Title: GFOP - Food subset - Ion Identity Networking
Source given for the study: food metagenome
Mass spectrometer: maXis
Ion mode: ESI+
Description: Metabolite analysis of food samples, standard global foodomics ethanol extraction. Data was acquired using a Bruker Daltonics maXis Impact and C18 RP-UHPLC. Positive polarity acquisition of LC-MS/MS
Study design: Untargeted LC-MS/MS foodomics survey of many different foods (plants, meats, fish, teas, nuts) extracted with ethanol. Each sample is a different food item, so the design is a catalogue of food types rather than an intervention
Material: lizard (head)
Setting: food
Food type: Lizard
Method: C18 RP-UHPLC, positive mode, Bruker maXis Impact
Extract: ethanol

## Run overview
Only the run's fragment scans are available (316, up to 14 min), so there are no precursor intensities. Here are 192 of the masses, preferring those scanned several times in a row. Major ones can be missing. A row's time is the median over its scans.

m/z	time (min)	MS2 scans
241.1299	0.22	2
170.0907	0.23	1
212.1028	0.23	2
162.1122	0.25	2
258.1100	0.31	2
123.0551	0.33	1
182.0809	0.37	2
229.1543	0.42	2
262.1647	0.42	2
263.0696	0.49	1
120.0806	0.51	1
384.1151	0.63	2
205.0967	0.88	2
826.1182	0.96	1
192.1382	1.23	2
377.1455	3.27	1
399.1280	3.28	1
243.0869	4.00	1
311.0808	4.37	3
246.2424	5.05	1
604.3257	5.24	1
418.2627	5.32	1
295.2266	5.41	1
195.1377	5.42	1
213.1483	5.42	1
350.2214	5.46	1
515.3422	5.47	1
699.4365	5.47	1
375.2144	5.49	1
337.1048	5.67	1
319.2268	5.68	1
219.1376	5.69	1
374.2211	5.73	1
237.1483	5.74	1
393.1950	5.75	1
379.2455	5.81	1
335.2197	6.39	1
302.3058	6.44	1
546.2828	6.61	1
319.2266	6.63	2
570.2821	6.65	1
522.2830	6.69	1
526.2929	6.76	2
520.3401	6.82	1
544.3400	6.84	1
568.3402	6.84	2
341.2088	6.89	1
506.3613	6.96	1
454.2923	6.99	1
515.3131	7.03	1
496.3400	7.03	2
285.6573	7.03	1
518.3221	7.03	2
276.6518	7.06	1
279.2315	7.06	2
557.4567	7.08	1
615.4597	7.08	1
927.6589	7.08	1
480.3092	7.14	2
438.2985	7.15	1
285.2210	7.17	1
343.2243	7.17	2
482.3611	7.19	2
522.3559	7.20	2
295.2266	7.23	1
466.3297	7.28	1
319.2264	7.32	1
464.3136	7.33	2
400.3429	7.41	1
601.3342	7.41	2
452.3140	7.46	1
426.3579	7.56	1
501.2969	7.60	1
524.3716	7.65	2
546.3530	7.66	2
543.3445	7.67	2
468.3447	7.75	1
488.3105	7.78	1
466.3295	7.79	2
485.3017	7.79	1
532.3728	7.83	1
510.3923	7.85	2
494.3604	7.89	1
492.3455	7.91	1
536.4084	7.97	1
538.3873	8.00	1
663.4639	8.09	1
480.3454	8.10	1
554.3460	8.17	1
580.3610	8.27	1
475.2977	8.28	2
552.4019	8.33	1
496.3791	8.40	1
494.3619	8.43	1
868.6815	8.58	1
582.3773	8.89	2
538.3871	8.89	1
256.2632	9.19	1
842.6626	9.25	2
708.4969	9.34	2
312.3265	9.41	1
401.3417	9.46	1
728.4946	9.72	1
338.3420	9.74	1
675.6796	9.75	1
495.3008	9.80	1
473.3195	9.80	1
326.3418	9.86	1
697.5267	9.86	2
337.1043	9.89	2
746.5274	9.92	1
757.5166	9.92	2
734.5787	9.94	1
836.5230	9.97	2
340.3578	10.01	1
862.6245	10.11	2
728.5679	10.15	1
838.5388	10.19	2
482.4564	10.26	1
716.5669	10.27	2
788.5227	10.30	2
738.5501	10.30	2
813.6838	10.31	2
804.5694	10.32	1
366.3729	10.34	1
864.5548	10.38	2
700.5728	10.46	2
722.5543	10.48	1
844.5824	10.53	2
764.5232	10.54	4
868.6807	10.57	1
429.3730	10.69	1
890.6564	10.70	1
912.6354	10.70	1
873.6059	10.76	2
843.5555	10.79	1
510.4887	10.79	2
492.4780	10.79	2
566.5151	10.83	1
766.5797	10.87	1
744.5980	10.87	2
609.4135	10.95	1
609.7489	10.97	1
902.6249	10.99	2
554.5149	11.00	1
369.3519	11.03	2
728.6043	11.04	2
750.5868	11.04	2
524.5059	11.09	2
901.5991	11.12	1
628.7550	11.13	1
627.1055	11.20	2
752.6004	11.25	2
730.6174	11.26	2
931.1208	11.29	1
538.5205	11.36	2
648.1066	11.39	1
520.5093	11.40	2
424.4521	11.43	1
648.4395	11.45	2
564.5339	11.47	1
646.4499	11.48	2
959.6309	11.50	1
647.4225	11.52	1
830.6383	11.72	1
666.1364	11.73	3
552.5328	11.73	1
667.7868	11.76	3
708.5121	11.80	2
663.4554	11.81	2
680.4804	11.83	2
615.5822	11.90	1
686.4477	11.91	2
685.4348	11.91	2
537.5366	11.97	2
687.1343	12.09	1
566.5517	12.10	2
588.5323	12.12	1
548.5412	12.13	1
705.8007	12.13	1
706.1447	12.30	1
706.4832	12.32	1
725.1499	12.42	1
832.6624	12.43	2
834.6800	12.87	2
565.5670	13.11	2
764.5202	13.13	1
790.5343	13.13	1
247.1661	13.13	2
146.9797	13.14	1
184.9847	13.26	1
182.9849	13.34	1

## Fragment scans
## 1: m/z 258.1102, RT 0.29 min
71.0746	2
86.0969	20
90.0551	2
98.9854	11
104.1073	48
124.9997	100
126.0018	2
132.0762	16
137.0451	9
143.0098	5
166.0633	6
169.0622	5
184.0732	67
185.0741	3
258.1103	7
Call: Neutral formula C8H20NO6P ([M+H]+); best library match Glycero-3-phosphocholine, SMILES C[N+](C)(C)CCOP(=O)([O-])OCC(O)CO. Class: Lipids and lipid-like molecules / Glycerophospholipids.
Assigned peaks: m/z 86.0969 C5H12N+ (C3H9O6P lost); m/z 104.1073 C5H14NO+ choline; m/z 124.9997 C2H6O4P+ (C6H15NO2 lost); m/z 166.0633 C5H13NO3P+ from *P(=O)([O-])OCC[N+](C)(C)C; m/z 184.0732 C5H15NO4P+ phosphocholine head group; m/z 258.1103 C8H21NO6P+ precursor

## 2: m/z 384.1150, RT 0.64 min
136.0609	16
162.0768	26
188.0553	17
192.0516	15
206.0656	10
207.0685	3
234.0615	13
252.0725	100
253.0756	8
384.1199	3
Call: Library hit: S-N6-succinyladenosine; C14H17N5O8; [M+H]+; C1(O)C(CO)OC(n2cnc3c(NC(CC(=O)O)C(=O)O)ncnc32)C1O. (Purine nucleosides).
Assigned peaks: m/z 188.0553 C7H10NO5+ (C7H8N4O3 lost); m/z 192.0516 C7H6N5O2+ (C7H12O6 lost); m/z 206.0656 C7H12NO6+ (C7H6N4O2 lost); m/z 252.0725 C9H10N5O4+ from *n1cnc2c(NC(CC(=O)O)C(=O)O)ncnc21

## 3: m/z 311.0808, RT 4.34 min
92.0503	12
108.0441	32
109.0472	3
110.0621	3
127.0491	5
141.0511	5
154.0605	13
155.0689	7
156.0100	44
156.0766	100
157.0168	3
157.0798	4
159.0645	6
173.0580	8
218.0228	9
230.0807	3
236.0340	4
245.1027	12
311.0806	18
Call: [M+H]+ of C12H14N4O4S, probably Sulfadimethoxine, COc1cc(NS(=O)(=O)c2ccc(N)cc2)nc(OC)n1. Estimated probability 0.79. Class: Benzene and substituted derivatives.
Assigned peaks: m/z 92.0503 C6H6N+ from *c1ccc(N)cc1; m/z 108.0441 C6H6NO+; m/z 154.0605 C6H8N3O2+ from *Nc1cc(OC)nc(OC)n1; m/z 156.0100 C4H4N4OS+•; m/z 156.0766 C6H10N3O2+ from *Nc1cc(OC)nc(OC)n1; m/z 159.0645 C7H11O4+ (C5H4N4S lost); m/z 218.0228 C6H8N3O4S+ from *S(=O)(=O)Nc1cc(OC)nc(OC)n1; m/z 245.1027 C12H13N4O2+ (H2O2S lost); m/z 311.0806 C12H15N4O4S+ precursor
Candidates for C12H14N4O4S [M+H]+, with the chance of each: Sulfadimethoxine, COc1cc(NS(=O)(=O)c2ccc(N)cc2)nc(OC)n1, p=0.79; sulphamoprine, COc1cc(OC)nc(NS(=O)(=O)c2ccc(N)cc2)n1, p=0.09; Sulfadoxine, COc1ncnc(NS(=O)(=O)c2ccc(N)cc2)c1OC, p=0.05; none of these, p=0.07

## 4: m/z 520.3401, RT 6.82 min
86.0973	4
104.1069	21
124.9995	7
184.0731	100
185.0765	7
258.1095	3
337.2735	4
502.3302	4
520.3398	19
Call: lysophosphatidylcholine; LPC 18:2; C26H50NO7P; [M+H]+.
Assigned peaks: m/z 104.1069 C5H14NO+; m/z 124.9995 C2H6O4P+; m/z 184.0731 C5H15NO4P+; m/z 520.3398 C26H51NO7P+ precursor

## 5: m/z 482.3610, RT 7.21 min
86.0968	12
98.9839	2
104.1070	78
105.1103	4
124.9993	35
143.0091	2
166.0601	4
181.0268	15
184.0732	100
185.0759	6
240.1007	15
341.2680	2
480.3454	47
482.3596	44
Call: C24H52NO6P, [M+H]+: LPC O-16:0 or an isomer (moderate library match). (ether lysophosphatidylcholine).
Assigned peaks: m/z 104.1070 C5H14NO+; m/z 124.9993 C2H6O4P+; m/z 181.0268 C5H10O5P+; m/z 184.0732 C5H15NO4P+; m/z 482.3596 C24H53NO6P+ precursor

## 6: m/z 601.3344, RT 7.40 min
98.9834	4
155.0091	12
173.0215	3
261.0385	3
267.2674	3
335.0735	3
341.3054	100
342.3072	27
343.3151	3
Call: Probably LPI 18:0, C27H53O12P, as [M+H]+. Estimated probability 0.78.
Assigned peaks: m/z 341.3054 C21H41O3+

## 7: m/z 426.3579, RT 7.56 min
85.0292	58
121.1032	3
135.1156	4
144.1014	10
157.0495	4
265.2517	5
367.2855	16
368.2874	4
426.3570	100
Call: acylcarnitine; CAR 18:1; C25H47NO4; [M+H]+.
Assigned peaks: m/z 85.0292 C4H5O2+; m/z 144.1014 C7H14NO2+; m/z 157.0495 C7H9O4+; m/z 265.2517 C18H33O+ (C7H15NO3 lost); m/z 367.2855 C22H39O4+ (C3H9N lost); m/z 426.3570 C25H48NO4+ precursor

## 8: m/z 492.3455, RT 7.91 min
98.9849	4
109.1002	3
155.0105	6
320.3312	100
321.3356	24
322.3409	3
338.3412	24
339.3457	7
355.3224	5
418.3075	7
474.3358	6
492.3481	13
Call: Probably LPE O-20:2, C25H50NO6P, as [M+H]+. Estimated probability 0.88.
Assigned peaks: m/z 155.0105 C3H8O5P+; m/z 320.3312 C22H42N+ (C3H9O6P lost); m/z 338.3412 C22H44NO+ (C3H7O5P lost); m/z 418.3075 C22H45NO4P+ (C3H6O2 lost); m/z 474.3358 C25H49NO5P+ (H2O lost); m/z 492.3481 C25H51NO6P+ precursor

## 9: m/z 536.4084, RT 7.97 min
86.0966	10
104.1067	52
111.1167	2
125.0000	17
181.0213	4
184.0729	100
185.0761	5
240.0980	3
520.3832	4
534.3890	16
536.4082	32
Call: Tentatively the lipid LPC O-20:1 (C28H58NO6P, [M+H]+). Estimated probability 0.55.
Assigned peaks: m/z 86.0966 C5H12N+; m/z 104.1067 C5H14NO+; m/z 125.0000 C2H6O4P+; m/z 184.0729 C5H15NO4P+; m/z 536.4082 C28H59NO6P+ precursor

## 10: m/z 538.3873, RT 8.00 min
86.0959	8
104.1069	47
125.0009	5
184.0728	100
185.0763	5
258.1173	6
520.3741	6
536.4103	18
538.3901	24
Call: LPC 19:0, C27H56NO7P, [M+H]+; lysophosphatidylcholine by its class-specific fragments.
Assigned peaks: m/z 86.0959 C5H12N+; m/z 104.1069 C5H14NO+; m/z 184.0728 C5H15NO4P+; m/z 520.3741 C27H55NO6P+ (H2O lost); m/z 538.3901 C27H57NO7P+ precursor

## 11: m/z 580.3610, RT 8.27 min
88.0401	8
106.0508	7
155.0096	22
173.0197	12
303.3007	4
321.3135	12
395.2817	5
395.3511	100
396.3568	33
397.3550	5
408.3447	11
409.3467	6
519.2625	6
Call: Tentatively the lipid LPS 22:1 (C28H54NO9P, [M+H]+). Estimated probability 0.52.
Assigned peaks: m/z 88.0401 C3H6NO2+; m/z 155.0096 C3H8O5P+; m/z 321.3135 C22H41O+; m/z 395.3511 C25H47O3+ (C3H8NO6P lost); m/z 408.3447 C25H46NO3+ (C3H9O6P lost)

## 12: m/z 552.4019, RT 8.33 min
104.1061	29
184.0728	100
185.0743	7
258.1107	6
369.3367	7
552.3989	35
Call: Level 3: LPC 20:0 | C28H58NO7P | [M+H]+.
Assigned peaks: m/z 104.1061 C5H14NO+; m/z 184.0728 C5H15NO4P+; m/z 369.3367 C23H45O3+ (C5H14NO4P lost); m/z 552.3989 C28H59NO7P+ precursor

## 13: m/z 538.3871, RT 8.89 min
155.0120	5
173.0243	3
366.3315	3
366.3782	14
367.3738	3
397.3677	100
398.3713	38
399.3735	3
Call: LPE 22:0, C27H56NO7P, [M+H]+; lysophosphatidylethanolamine by its class-specific fragments.
Assigned peaks: m/z 397.3677 C25H49O3+ (C2H8NO4P lost)

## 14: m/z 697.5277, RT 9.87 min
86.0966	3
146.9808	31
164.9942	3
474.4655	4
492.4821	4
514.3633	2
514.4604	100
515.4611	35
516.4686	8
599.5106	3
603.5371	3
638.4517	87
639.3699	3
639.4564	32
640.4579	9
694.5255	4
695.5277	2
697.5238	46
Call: Lipid SM 32:1;O2 (C37H75N2O6P, [M+Na]+); chains and positions are not fixed. Estimated probability 0.95.
Assigned peaks: m/z 638.4517 C34H66NNaO6P+ (C3H9N lost); m/z 697.5238 C37H75N2NaO6P+ precursor

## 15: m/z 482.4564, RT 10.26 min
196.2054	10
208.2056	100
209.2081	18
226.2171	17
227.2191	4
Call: Probably Cer 30:1;O2, C30H59NO3, as [M+H]+. Estimated probability 0.71.
Assigned peaks: m/z 196.2054 C13H26N+; m/z 208.2056 C14H26N+; m/z 226.2171 C14H28NO+

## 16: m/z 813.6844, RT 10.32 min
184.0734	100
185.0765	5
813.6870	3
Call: Level 3: SM 42:2;O2 | C47H93N2O6P | [M+H]+.
Assigned peaks: m/z 184.0734 C5H15NO4P+; m/z 813.6870 C47H94N2O6P+ precursor

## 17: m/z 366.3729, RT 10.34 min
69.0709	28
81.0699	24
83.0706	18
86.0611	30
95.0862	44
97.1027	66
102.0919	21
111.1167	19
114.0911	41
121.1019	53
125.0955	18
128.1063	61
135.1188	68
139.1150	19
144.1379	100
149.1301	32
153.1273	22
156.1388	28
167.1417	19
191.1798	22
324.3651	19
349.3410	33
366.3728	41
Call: Probably FA 24:1 amide, C24H47NO, as [M+H]+. Estimated probability 0.81.
Assigned peaks: m/z 81.0699 C6H9+; m/z 95.0862 C7H11+; m/z 102.0919 C5H12NO+; m/z 111.1167 C8H15+; m/z 114.0911 C6H12NO+; m/z 121.1019 C9H13+; m/z 125.0955 C8H13O+; m/z 128.1063 C7H14NO+; m/z 144.1379 C8H18NO+; m/z 153.1273 C10H17O+; m/z 156.1388 C9H18NO+; m/z 191.1798 C14H23+; m/z 366.3728 C24H48NO+ precursor

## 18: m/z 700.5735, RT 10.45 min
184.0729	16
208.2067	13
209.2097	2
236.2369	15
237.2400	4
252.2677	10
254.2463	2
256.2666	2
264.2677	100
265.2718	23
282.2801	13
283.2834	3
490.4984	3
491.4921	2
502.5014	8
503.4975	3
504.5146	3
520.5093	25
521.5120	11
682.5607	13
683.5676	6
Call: [M+H]+ of HexCer 18:1;O2/16:0, C40H77NO8 (rule-based lipid annotation).
Assigned peaks: m/z 208.2067 C14H26N+; m/z 236.2369 C16H30N+; m/z 252.2677 C17H34N+; m/z 264.2677 C18H34N+; m/z 282.2801 C18H36NO+; m/z 520.5093 C34H66NO2+ (C6H12O6 lost); m/z 682.5607 C40H76NO7+ (H2O lost)

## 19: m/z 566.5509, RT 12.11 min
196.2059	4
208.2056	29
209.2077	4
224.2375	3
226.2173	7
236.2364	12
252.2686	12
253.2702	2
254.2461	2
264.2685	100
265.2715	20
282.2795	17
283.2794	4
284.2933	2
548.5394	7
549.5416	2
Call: ceramide; Cer 18:1;O2/18:0; C36H71NO3; [M+H]+.
Assigned peaks: m/z 208.2056 C14H26N+; m/z 226.2173 C14H28NO+; m/z 236.2364 C16H30N+; m/z 252.2686 C17H34N+; m/z 264.2685 C18H34N+; m/z 282.2795 C18H36NO+; m/z 548.5394 C36H70NO2+ (H2O lost)

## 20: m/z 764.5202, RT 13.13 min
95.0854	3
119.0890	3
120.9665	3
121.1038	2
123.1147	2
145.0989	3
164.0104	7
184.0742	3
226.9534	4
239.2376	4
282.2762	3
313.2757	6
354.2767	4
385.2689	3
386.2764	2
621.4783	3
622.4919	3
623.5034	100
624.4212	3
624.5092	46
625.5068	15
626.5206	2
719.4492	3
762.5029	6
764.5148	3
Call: phosphatidylethanolamine; PE 38:6; C43H74NO8P; [M+H]+.
Assigned peaks: m/z 164.0104 C4H7NO4P+; m/z 239.2376 C16H31O+; m/z 623.5034 C41H67O4+ (C2H8NO4P lost); m/z 764.5148 C43H75NO8P+ precursor

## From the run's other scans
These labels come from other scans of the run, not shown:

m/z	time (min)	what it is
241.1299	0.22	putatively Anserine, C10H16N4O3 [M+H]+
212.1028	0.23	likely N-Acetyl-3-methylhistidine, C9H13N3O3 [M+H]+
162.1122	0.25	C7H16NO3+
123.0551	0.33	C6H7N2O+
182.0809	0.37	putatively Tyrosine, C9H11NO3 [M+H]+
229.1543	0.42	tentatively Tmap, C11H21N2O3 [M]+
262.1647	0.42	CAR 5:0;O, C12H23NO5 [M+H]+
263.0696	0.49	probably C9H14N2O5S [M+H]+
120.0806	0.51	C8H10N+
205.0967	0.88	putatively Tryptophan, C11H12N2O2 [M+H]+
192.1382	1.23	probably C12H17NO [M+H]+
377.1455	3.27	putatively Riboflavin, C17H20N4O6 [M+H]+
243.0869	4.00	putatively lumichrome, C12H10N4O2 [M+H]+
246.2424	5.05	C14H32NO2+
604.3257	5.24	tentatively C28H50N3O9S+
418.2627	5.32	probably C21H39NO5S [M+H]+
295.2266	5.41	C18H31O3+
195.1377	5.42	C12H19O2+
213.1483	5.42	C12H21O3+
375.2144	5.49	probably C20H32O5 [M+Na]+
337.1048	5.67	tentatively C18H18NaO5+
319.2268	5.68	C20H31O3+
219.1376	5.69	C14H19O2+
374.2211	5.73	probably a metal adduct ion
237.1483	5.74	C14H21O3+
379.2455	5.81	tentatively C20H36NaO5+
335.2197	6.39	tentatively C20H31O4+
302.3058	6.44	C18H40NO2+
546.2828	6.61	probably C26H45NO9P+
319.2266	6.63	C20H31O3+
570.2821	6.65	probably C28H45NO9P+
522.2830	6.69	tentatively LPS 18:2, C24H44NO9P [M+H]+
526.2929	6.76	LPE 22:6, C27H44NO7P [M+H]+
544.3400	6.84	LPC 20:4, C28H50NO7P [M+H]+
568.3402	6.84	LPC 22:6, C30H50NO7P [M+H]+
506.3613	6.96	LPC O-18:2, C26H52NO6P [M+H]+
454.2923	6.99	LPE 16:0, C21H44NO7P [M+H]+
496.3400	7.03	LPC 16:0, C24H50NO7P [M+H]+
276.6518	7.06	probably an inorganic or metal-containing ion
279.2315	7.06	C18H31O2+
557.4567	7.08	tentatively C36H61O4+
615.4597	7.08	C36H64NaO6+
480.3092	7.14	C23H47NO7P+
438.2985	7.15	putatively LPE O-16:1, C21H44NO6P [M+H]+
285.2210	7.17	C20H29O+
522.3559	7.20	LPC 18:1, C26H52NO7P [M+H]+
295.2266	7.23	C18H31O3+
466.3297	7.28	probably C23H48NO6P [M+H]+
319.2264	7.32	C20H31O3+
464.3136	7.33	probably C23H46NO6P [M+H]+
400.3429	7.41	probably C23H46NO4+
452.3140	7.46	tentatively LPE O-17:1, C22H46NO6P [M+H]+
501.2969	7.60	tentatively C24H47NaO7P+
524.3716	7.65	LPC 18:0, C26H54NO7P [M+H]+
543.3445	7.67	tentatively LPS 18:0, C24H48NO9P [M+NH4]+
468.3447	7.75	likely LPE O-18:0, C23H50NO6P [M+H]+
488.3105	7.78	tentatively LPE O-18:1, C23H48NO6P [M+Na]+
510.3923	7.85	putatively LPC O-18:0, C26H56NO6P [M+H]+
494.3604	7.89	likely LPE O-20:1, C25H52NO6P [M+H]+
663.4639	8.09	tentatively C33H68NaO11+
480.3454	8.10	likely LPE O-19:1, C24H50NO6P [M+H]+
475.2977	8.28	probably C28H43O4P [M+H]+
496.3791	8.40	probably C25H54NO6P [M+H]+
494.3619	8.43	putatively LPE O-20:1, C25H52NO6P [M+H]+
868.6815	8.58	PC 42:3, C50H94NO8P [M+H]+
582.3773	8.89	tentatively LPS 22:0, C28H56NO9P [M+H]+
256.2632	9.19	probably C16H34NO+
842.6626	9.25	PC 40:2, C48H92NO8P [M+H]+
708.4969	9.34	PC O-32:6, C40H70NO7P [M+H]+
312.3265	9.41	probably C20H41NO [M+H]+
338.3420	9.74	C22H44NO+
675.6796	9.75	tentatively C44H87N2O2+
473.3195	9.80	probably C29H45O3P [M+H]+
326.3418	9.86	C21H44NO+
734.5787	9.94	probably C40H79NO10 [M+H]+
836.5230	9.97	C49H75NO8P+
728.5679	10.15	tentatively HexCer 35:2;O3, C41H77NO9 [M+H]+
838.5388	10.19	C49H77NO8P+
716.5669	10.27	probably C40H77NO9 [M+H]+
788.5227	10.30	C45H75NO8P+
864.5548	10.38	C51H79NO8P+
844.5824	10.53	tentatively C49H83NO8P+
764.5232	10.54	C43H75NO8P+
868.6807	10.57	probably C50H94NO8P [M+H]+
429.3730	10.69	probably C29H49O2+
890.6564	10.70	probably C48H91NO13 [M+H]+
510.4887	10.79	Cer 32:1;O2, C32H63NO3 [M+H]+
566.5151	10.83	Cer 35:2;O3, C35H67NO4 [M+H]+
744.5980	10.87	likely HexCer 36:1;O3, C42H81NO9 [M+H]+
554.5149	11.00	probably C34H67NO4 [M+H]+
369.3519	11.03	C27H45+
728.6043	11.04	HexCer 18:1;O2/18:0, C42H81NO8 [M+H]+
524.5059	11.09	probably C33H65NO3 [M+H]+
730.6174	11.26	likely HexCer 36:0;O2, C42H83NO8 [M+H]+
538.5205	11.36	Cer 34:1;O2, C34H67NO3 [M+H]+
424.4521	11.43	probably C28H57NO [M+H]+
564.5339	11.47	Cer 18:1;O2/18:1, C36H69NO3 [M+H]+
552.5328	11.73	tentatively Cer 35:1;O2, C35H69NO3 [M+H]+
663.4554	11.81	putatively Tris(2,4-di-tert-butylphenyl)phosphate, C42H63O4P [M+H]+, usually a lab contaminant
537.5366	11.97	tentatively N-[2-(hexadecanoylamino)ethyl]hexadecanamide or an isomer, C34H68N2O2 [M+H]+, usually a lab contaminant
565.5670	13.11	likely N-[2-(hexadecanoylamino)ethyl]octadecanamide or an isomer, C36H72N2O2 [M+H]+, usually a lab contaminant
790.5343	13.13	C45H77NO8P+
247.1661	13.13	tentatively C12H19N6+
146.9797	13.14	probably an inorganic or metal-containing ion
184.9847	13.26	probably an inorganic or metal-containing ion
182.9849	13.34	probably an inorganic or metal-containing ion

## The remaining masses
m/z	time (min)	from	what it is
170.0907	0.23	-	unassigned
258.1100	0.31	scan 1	putatively Glycero-3-phosphocholine, C8H20NO6P [M+H]+
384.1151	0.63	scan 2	putatively S-N6-succinyladenosine, C14H17N5O8 [M+H]+
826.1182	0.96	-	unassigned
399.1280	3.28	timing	probably [M+Na]+ of the molecule that gives 377.1455 (putatively Riboflavin)
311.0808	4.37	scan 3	likely Sulfadimethoxine, C12H14N4O4S [M+H]+, often an added standard
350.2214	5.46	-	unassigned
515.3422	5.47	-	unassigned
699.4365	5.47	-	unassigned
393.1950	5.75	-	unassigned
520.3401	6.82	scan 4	LPC 18:2, C26H50NO7P [M+H]+
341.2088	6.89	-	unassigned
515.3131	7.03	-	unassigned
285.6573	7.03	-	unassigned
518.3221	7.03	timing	probably [M+Na]+ of the molecule that gives 496.3400 (LPC 16:0)
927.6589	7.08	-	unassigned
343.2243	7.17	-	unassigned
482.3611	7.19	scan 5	tentatively LPC O-16:0 or an isomer, C24H52NO6P [M+H]+
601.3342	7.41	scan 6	likely LPI 18:0, C27H53O12P [M+H]+
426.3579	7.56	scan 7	CAR 18:1, C25H47NO4 [M+H]+
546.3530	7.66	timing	probably [M+Na]+ of the molecule that gives 524.3716 (LPC 18:0)
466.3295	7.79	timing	probably [M+H]+ of the molecule that gives 488.3105 (tentatively LPE O-18:1)
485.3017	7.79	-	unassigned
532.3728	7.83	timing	probably [M+Na]+ of the molecule that gives 510.3923 (putatively LPC O-18:0)
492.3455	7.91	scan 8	likely LPE O-20:2, C25H50NO6P [M+H]+
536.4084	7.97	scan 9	tentatively LPC O-20:1, C28H58NO6P [M+H]+
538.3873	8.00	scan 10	LPC 19:0, C27H56NO7P [M+H]+
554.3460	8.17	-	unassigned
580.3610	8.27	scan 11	tentatively LPS 22:1, C28H54NO9P [M+H]+
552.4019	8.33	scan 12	LPC 20:0, C28H58NO7P [M+H]+
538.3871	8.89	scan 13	LPE 22:0, C27H56NO7P [M+H]+
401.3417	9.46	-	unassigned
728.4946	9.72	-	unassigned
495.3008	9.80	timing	probably [M+Na]+ of the molecule that gives 473.3195 (C29H45O3P)
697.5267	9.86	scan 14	SM 32:1;O2, C37H75N2O6P [M+Na]+
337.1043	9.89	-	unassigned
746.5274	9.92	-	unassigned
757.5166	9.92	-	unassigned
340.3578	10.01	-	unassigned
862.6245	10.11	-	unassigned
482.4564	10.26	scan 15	likely Cer 30:1;O2, C30H59NO3 [M+H]+
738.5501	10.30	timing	probably [M+Na]+ of the molecule that gives 716.5669 (C40H77NO9)
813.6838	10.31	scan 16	SM 42:2;O2, C47H93N2O6P [M+H]+
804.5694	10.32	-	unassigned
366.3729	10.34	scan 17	likely FA 24:1 amide, C24H47NO [M+H]+, usually a lab contaminant
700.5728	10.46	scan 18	HexCer 18:1;O2/16:0, C40H77NO8 [M+H]+
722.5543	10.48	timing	probably [M+Na]+ of the molecule that gives 700.5728 (HexCer 18:1;O2/16:0)
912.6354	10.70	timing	probably [M+Na]+ of the molecule that gives 890.6564 (C48H91NO13)
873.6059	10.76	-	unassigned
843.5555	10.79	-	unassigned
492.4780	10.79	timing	probably [M+H-H2O]+ of the molecule that gives 510.4887 (Cer 32:1;O2)
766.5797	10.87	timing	probably [M+Na]+ of the molecule that gives 744.5980 (likely HexCer 36:1;O3)
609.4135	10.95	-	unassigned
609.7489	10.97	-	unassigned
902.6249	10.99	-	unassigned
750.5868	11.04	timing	probably [M+Na]+ of the molecule that gives 728.6043 (HexCer 18:1;O2/18:0)
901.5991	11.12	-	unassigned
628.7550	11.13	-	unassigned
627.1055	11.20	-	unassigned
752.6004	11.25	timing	probably [M+Na]+ of the molecule that gives 730.6174 (likely HexCer 36:0;O2)
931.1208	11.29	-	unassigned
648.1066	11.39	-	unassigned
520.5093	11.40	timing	probably [M+H-H2O]+ of the molecule that gives 538.5205 (Cer 34:1;O2)
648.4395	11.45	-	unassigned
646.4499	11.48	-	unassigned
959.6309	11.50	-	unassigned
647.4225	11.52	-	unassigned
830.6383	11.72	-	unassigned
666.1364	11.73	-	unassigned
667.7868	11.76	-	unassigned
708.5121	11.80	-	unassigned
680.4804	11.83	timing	probably [M+NH4]+ of the molecule that gives 663.4554 (putatively Tris(2,4-di-tert-butylphenyl)phosphate), usually a lab contaminant
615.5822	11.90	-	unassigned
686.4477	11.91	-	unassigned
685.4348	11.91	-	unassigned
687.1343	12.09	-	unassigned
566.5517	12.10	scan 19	Cer 18:1;O2/18:0, C36H71NO3 [M+H]+
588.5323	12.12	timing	probably [M+Na]+ of the molecule that gives 566.5517 (Cer 18:1;O2/18:0)
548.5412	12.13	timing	probably [M+H-H2O]+ of the molecule that gives 566.5517 (Cer 18:1;O2/18:0)
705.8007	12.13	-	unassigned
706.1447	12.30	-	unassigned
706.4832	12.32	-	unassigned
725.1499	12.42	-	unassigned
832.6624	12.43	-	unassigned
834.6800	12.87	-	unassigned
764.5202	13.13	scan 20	PE 38:6, C43H74NO8P [M+H]+

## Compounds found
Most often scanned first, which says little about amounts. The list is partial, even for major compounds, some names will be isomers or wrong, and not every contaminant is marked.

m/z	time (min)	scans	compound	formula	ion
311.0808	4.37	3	likely Sulfadimethoxine, often an added standard	C12H14N4O4S	[M+H]+
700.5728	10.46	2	HexCer 18:1;O2/16:0	C40H77NO8	[M+H]+
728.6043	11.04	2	HexCer 18:1;O2/18:0	C42H81NO8	[M+H]+
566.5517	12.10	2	Cer 18:1;O2/18:0	C36H71NO3	[M+H]+
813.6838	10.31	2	SM 42:2;O2	C47H93N2O6P	[M+H]+
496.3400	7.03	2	LPC 16:0	C24H50NO7P	[M+H]+
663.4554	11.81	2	putatively Tris(2,4-di-tert-butylphenyl)phosphate, usually a lab contaminant	C42H63O4P	[M+H]+
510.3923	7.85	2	putatively LPC O-18:0	C26H56NO6P	[M+H]+
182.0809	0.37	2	putatively Tyrosine	C9H11NO3	[M+H]+
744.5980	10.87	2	likely HexCer 36:1;O3	C42H81NO9	[M+H]+
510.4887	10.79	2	Cer 32:1;O2	C32H63NO3	[M+H]+
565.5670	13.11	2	likely N-[2-(hexadecanoylamino)ethyl]octadecanamide or an isomer, usually a lab contaminant	C36H72N2O2	[M+H]+
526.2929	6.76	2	LPE 22:6	C27H44NO7P	[M+H]+
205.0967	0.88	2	putatively Tryptophan	C11H12N2O2	[M+H]+
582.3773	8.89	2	tentatively LPS 22:0	C28H56NO9P	[M+H]+
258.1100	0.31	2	putatively Glycero-3-phosphocholine	C8H20NO6P	[M+H]+
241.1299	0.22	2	putatively Anserine	C10H16N4O3	[M+H]+
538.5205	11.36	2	Cer 34:1;O2	C34H67NO3	[M+H]+
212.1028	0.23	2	likely N-Acetyl-3-methylhistidine	C9H13N3O3	[M+H]+
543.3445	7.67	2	tentatively LPS 18:0	C24H48NO9P	[M+NH4]+
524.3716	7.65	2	LPC 18:0	C26H54NO7P	[M+H]+
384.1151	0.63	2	putatively S-N6-succinyladenosine	C14H17N5O8	[M+H]+
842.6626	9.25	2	PC 40:2	C48H92NO8P	[M+H]+
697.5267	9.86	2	SM 32:1;O2	C37H75N2O6P	[M+Na]+
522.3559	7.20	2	LPC 18:1	C26H52NO7P	[M+H]+
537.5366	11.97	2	tentatively N-[2-(hexadecanoylamino)ethyl]hexadecanamide or an isomer, usually a lab contaminant	C34H68N2O2	[M+H]+
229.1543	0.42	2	tentatively Tmap	C11H21N2O3	[M]+
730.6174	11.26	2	likely HexCer 36:0;O2	C42H83NO8	[M+H]+
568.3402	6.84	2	LPC 22:6	C30H50NO7P	[M+H]+
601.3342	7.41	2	likely LPI 18:0	C27H53O12P	[M+H]+
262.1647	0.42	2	CAR 5:0;O	C12H23NO5	[M+H]+
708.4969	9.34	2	PC O-32:6	C40H70NO7P	[M+H]+
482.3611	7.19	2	tentatively LPC O-16:0 or an isomer	C24H52NO6P	[M+H]+
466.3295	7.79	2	tentatively LPE O-18:1	C23H48NO6P	probably [M+H]+
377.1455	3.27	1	putatively Riboflavin	C17H20N4O6	[M+H]+
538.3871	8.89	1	LPE 22:0	C27H56NO7P	[M+H]+
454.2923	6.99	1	LPE 16:0	C21H44NO7P	[M+H]+
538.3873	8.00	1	LPC 19:0	C27H56NO7P	[M+H]+
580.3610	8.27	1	tentatively LPS 22:1	C28H54NO9P	[M+H]+
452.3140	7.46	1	tentatively LPE O-17:1	C22H46NO6P	[M+H]+
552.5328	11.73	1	tentatively Cer 35:1;O2	C35H69NO3	[M+H]+
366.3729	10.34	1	likely FA 24:1 amide, usually a lab contaminant	C24H47NO	[M+H]+
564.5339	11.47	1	Cer 18:1;O2/18:1	C36H69NO3	[M+H]+
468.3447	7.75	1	likely LPE O-18:0	C23H50NO6P	[M+H]+
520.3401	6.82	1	LPC 18:2	C26H50NO7P	[M+H]+
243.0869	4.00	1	putatively lumichrome	C12H10N4O2	[M+H]+
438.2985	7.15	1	putatively LPE O-16:1	C21H44NO6P	[M+H]+
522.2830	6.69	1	tentatively LPS 18:2	C24H44NO9P	[M+H]+
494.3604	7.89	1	likely LPE O-20:1	C25H52NO6P	[M+H]+
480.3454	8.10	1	likely LPE O-19:1	C24H50NO6P	[M+H]+
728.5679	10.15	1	tentatively HexCer 35:2;O3	C41H77NO9	[M+H]+
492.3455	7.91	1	likely LPE O-20:2	C25H50NO6P	[M+H]+
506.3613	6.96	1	LPC O-18:2	C26H52NO6P	[M+H]+
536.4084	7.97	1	tentatively LPC O-20:1	C28H58NO6P	[M+H]+
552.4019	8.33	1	LPC 20:0	C28H58NO7P	[M+H]+
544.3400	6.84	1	LPC 20:4	C28H50NO7P	[M+H]+
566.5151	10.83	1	Cer 35:2;O3	C35H67NO4	[M+H]+
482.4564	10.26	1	likely Cer 30:1;O2	C30H59NO3	[M+H]+
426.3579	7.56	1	CAR 18:1	C25H47NO4	[M+H]+
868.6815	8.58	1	PC 42:3	C50H94NO8P	[M+H]+
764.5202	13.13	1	PE 38:6	C43H74NO8P	[M+H]+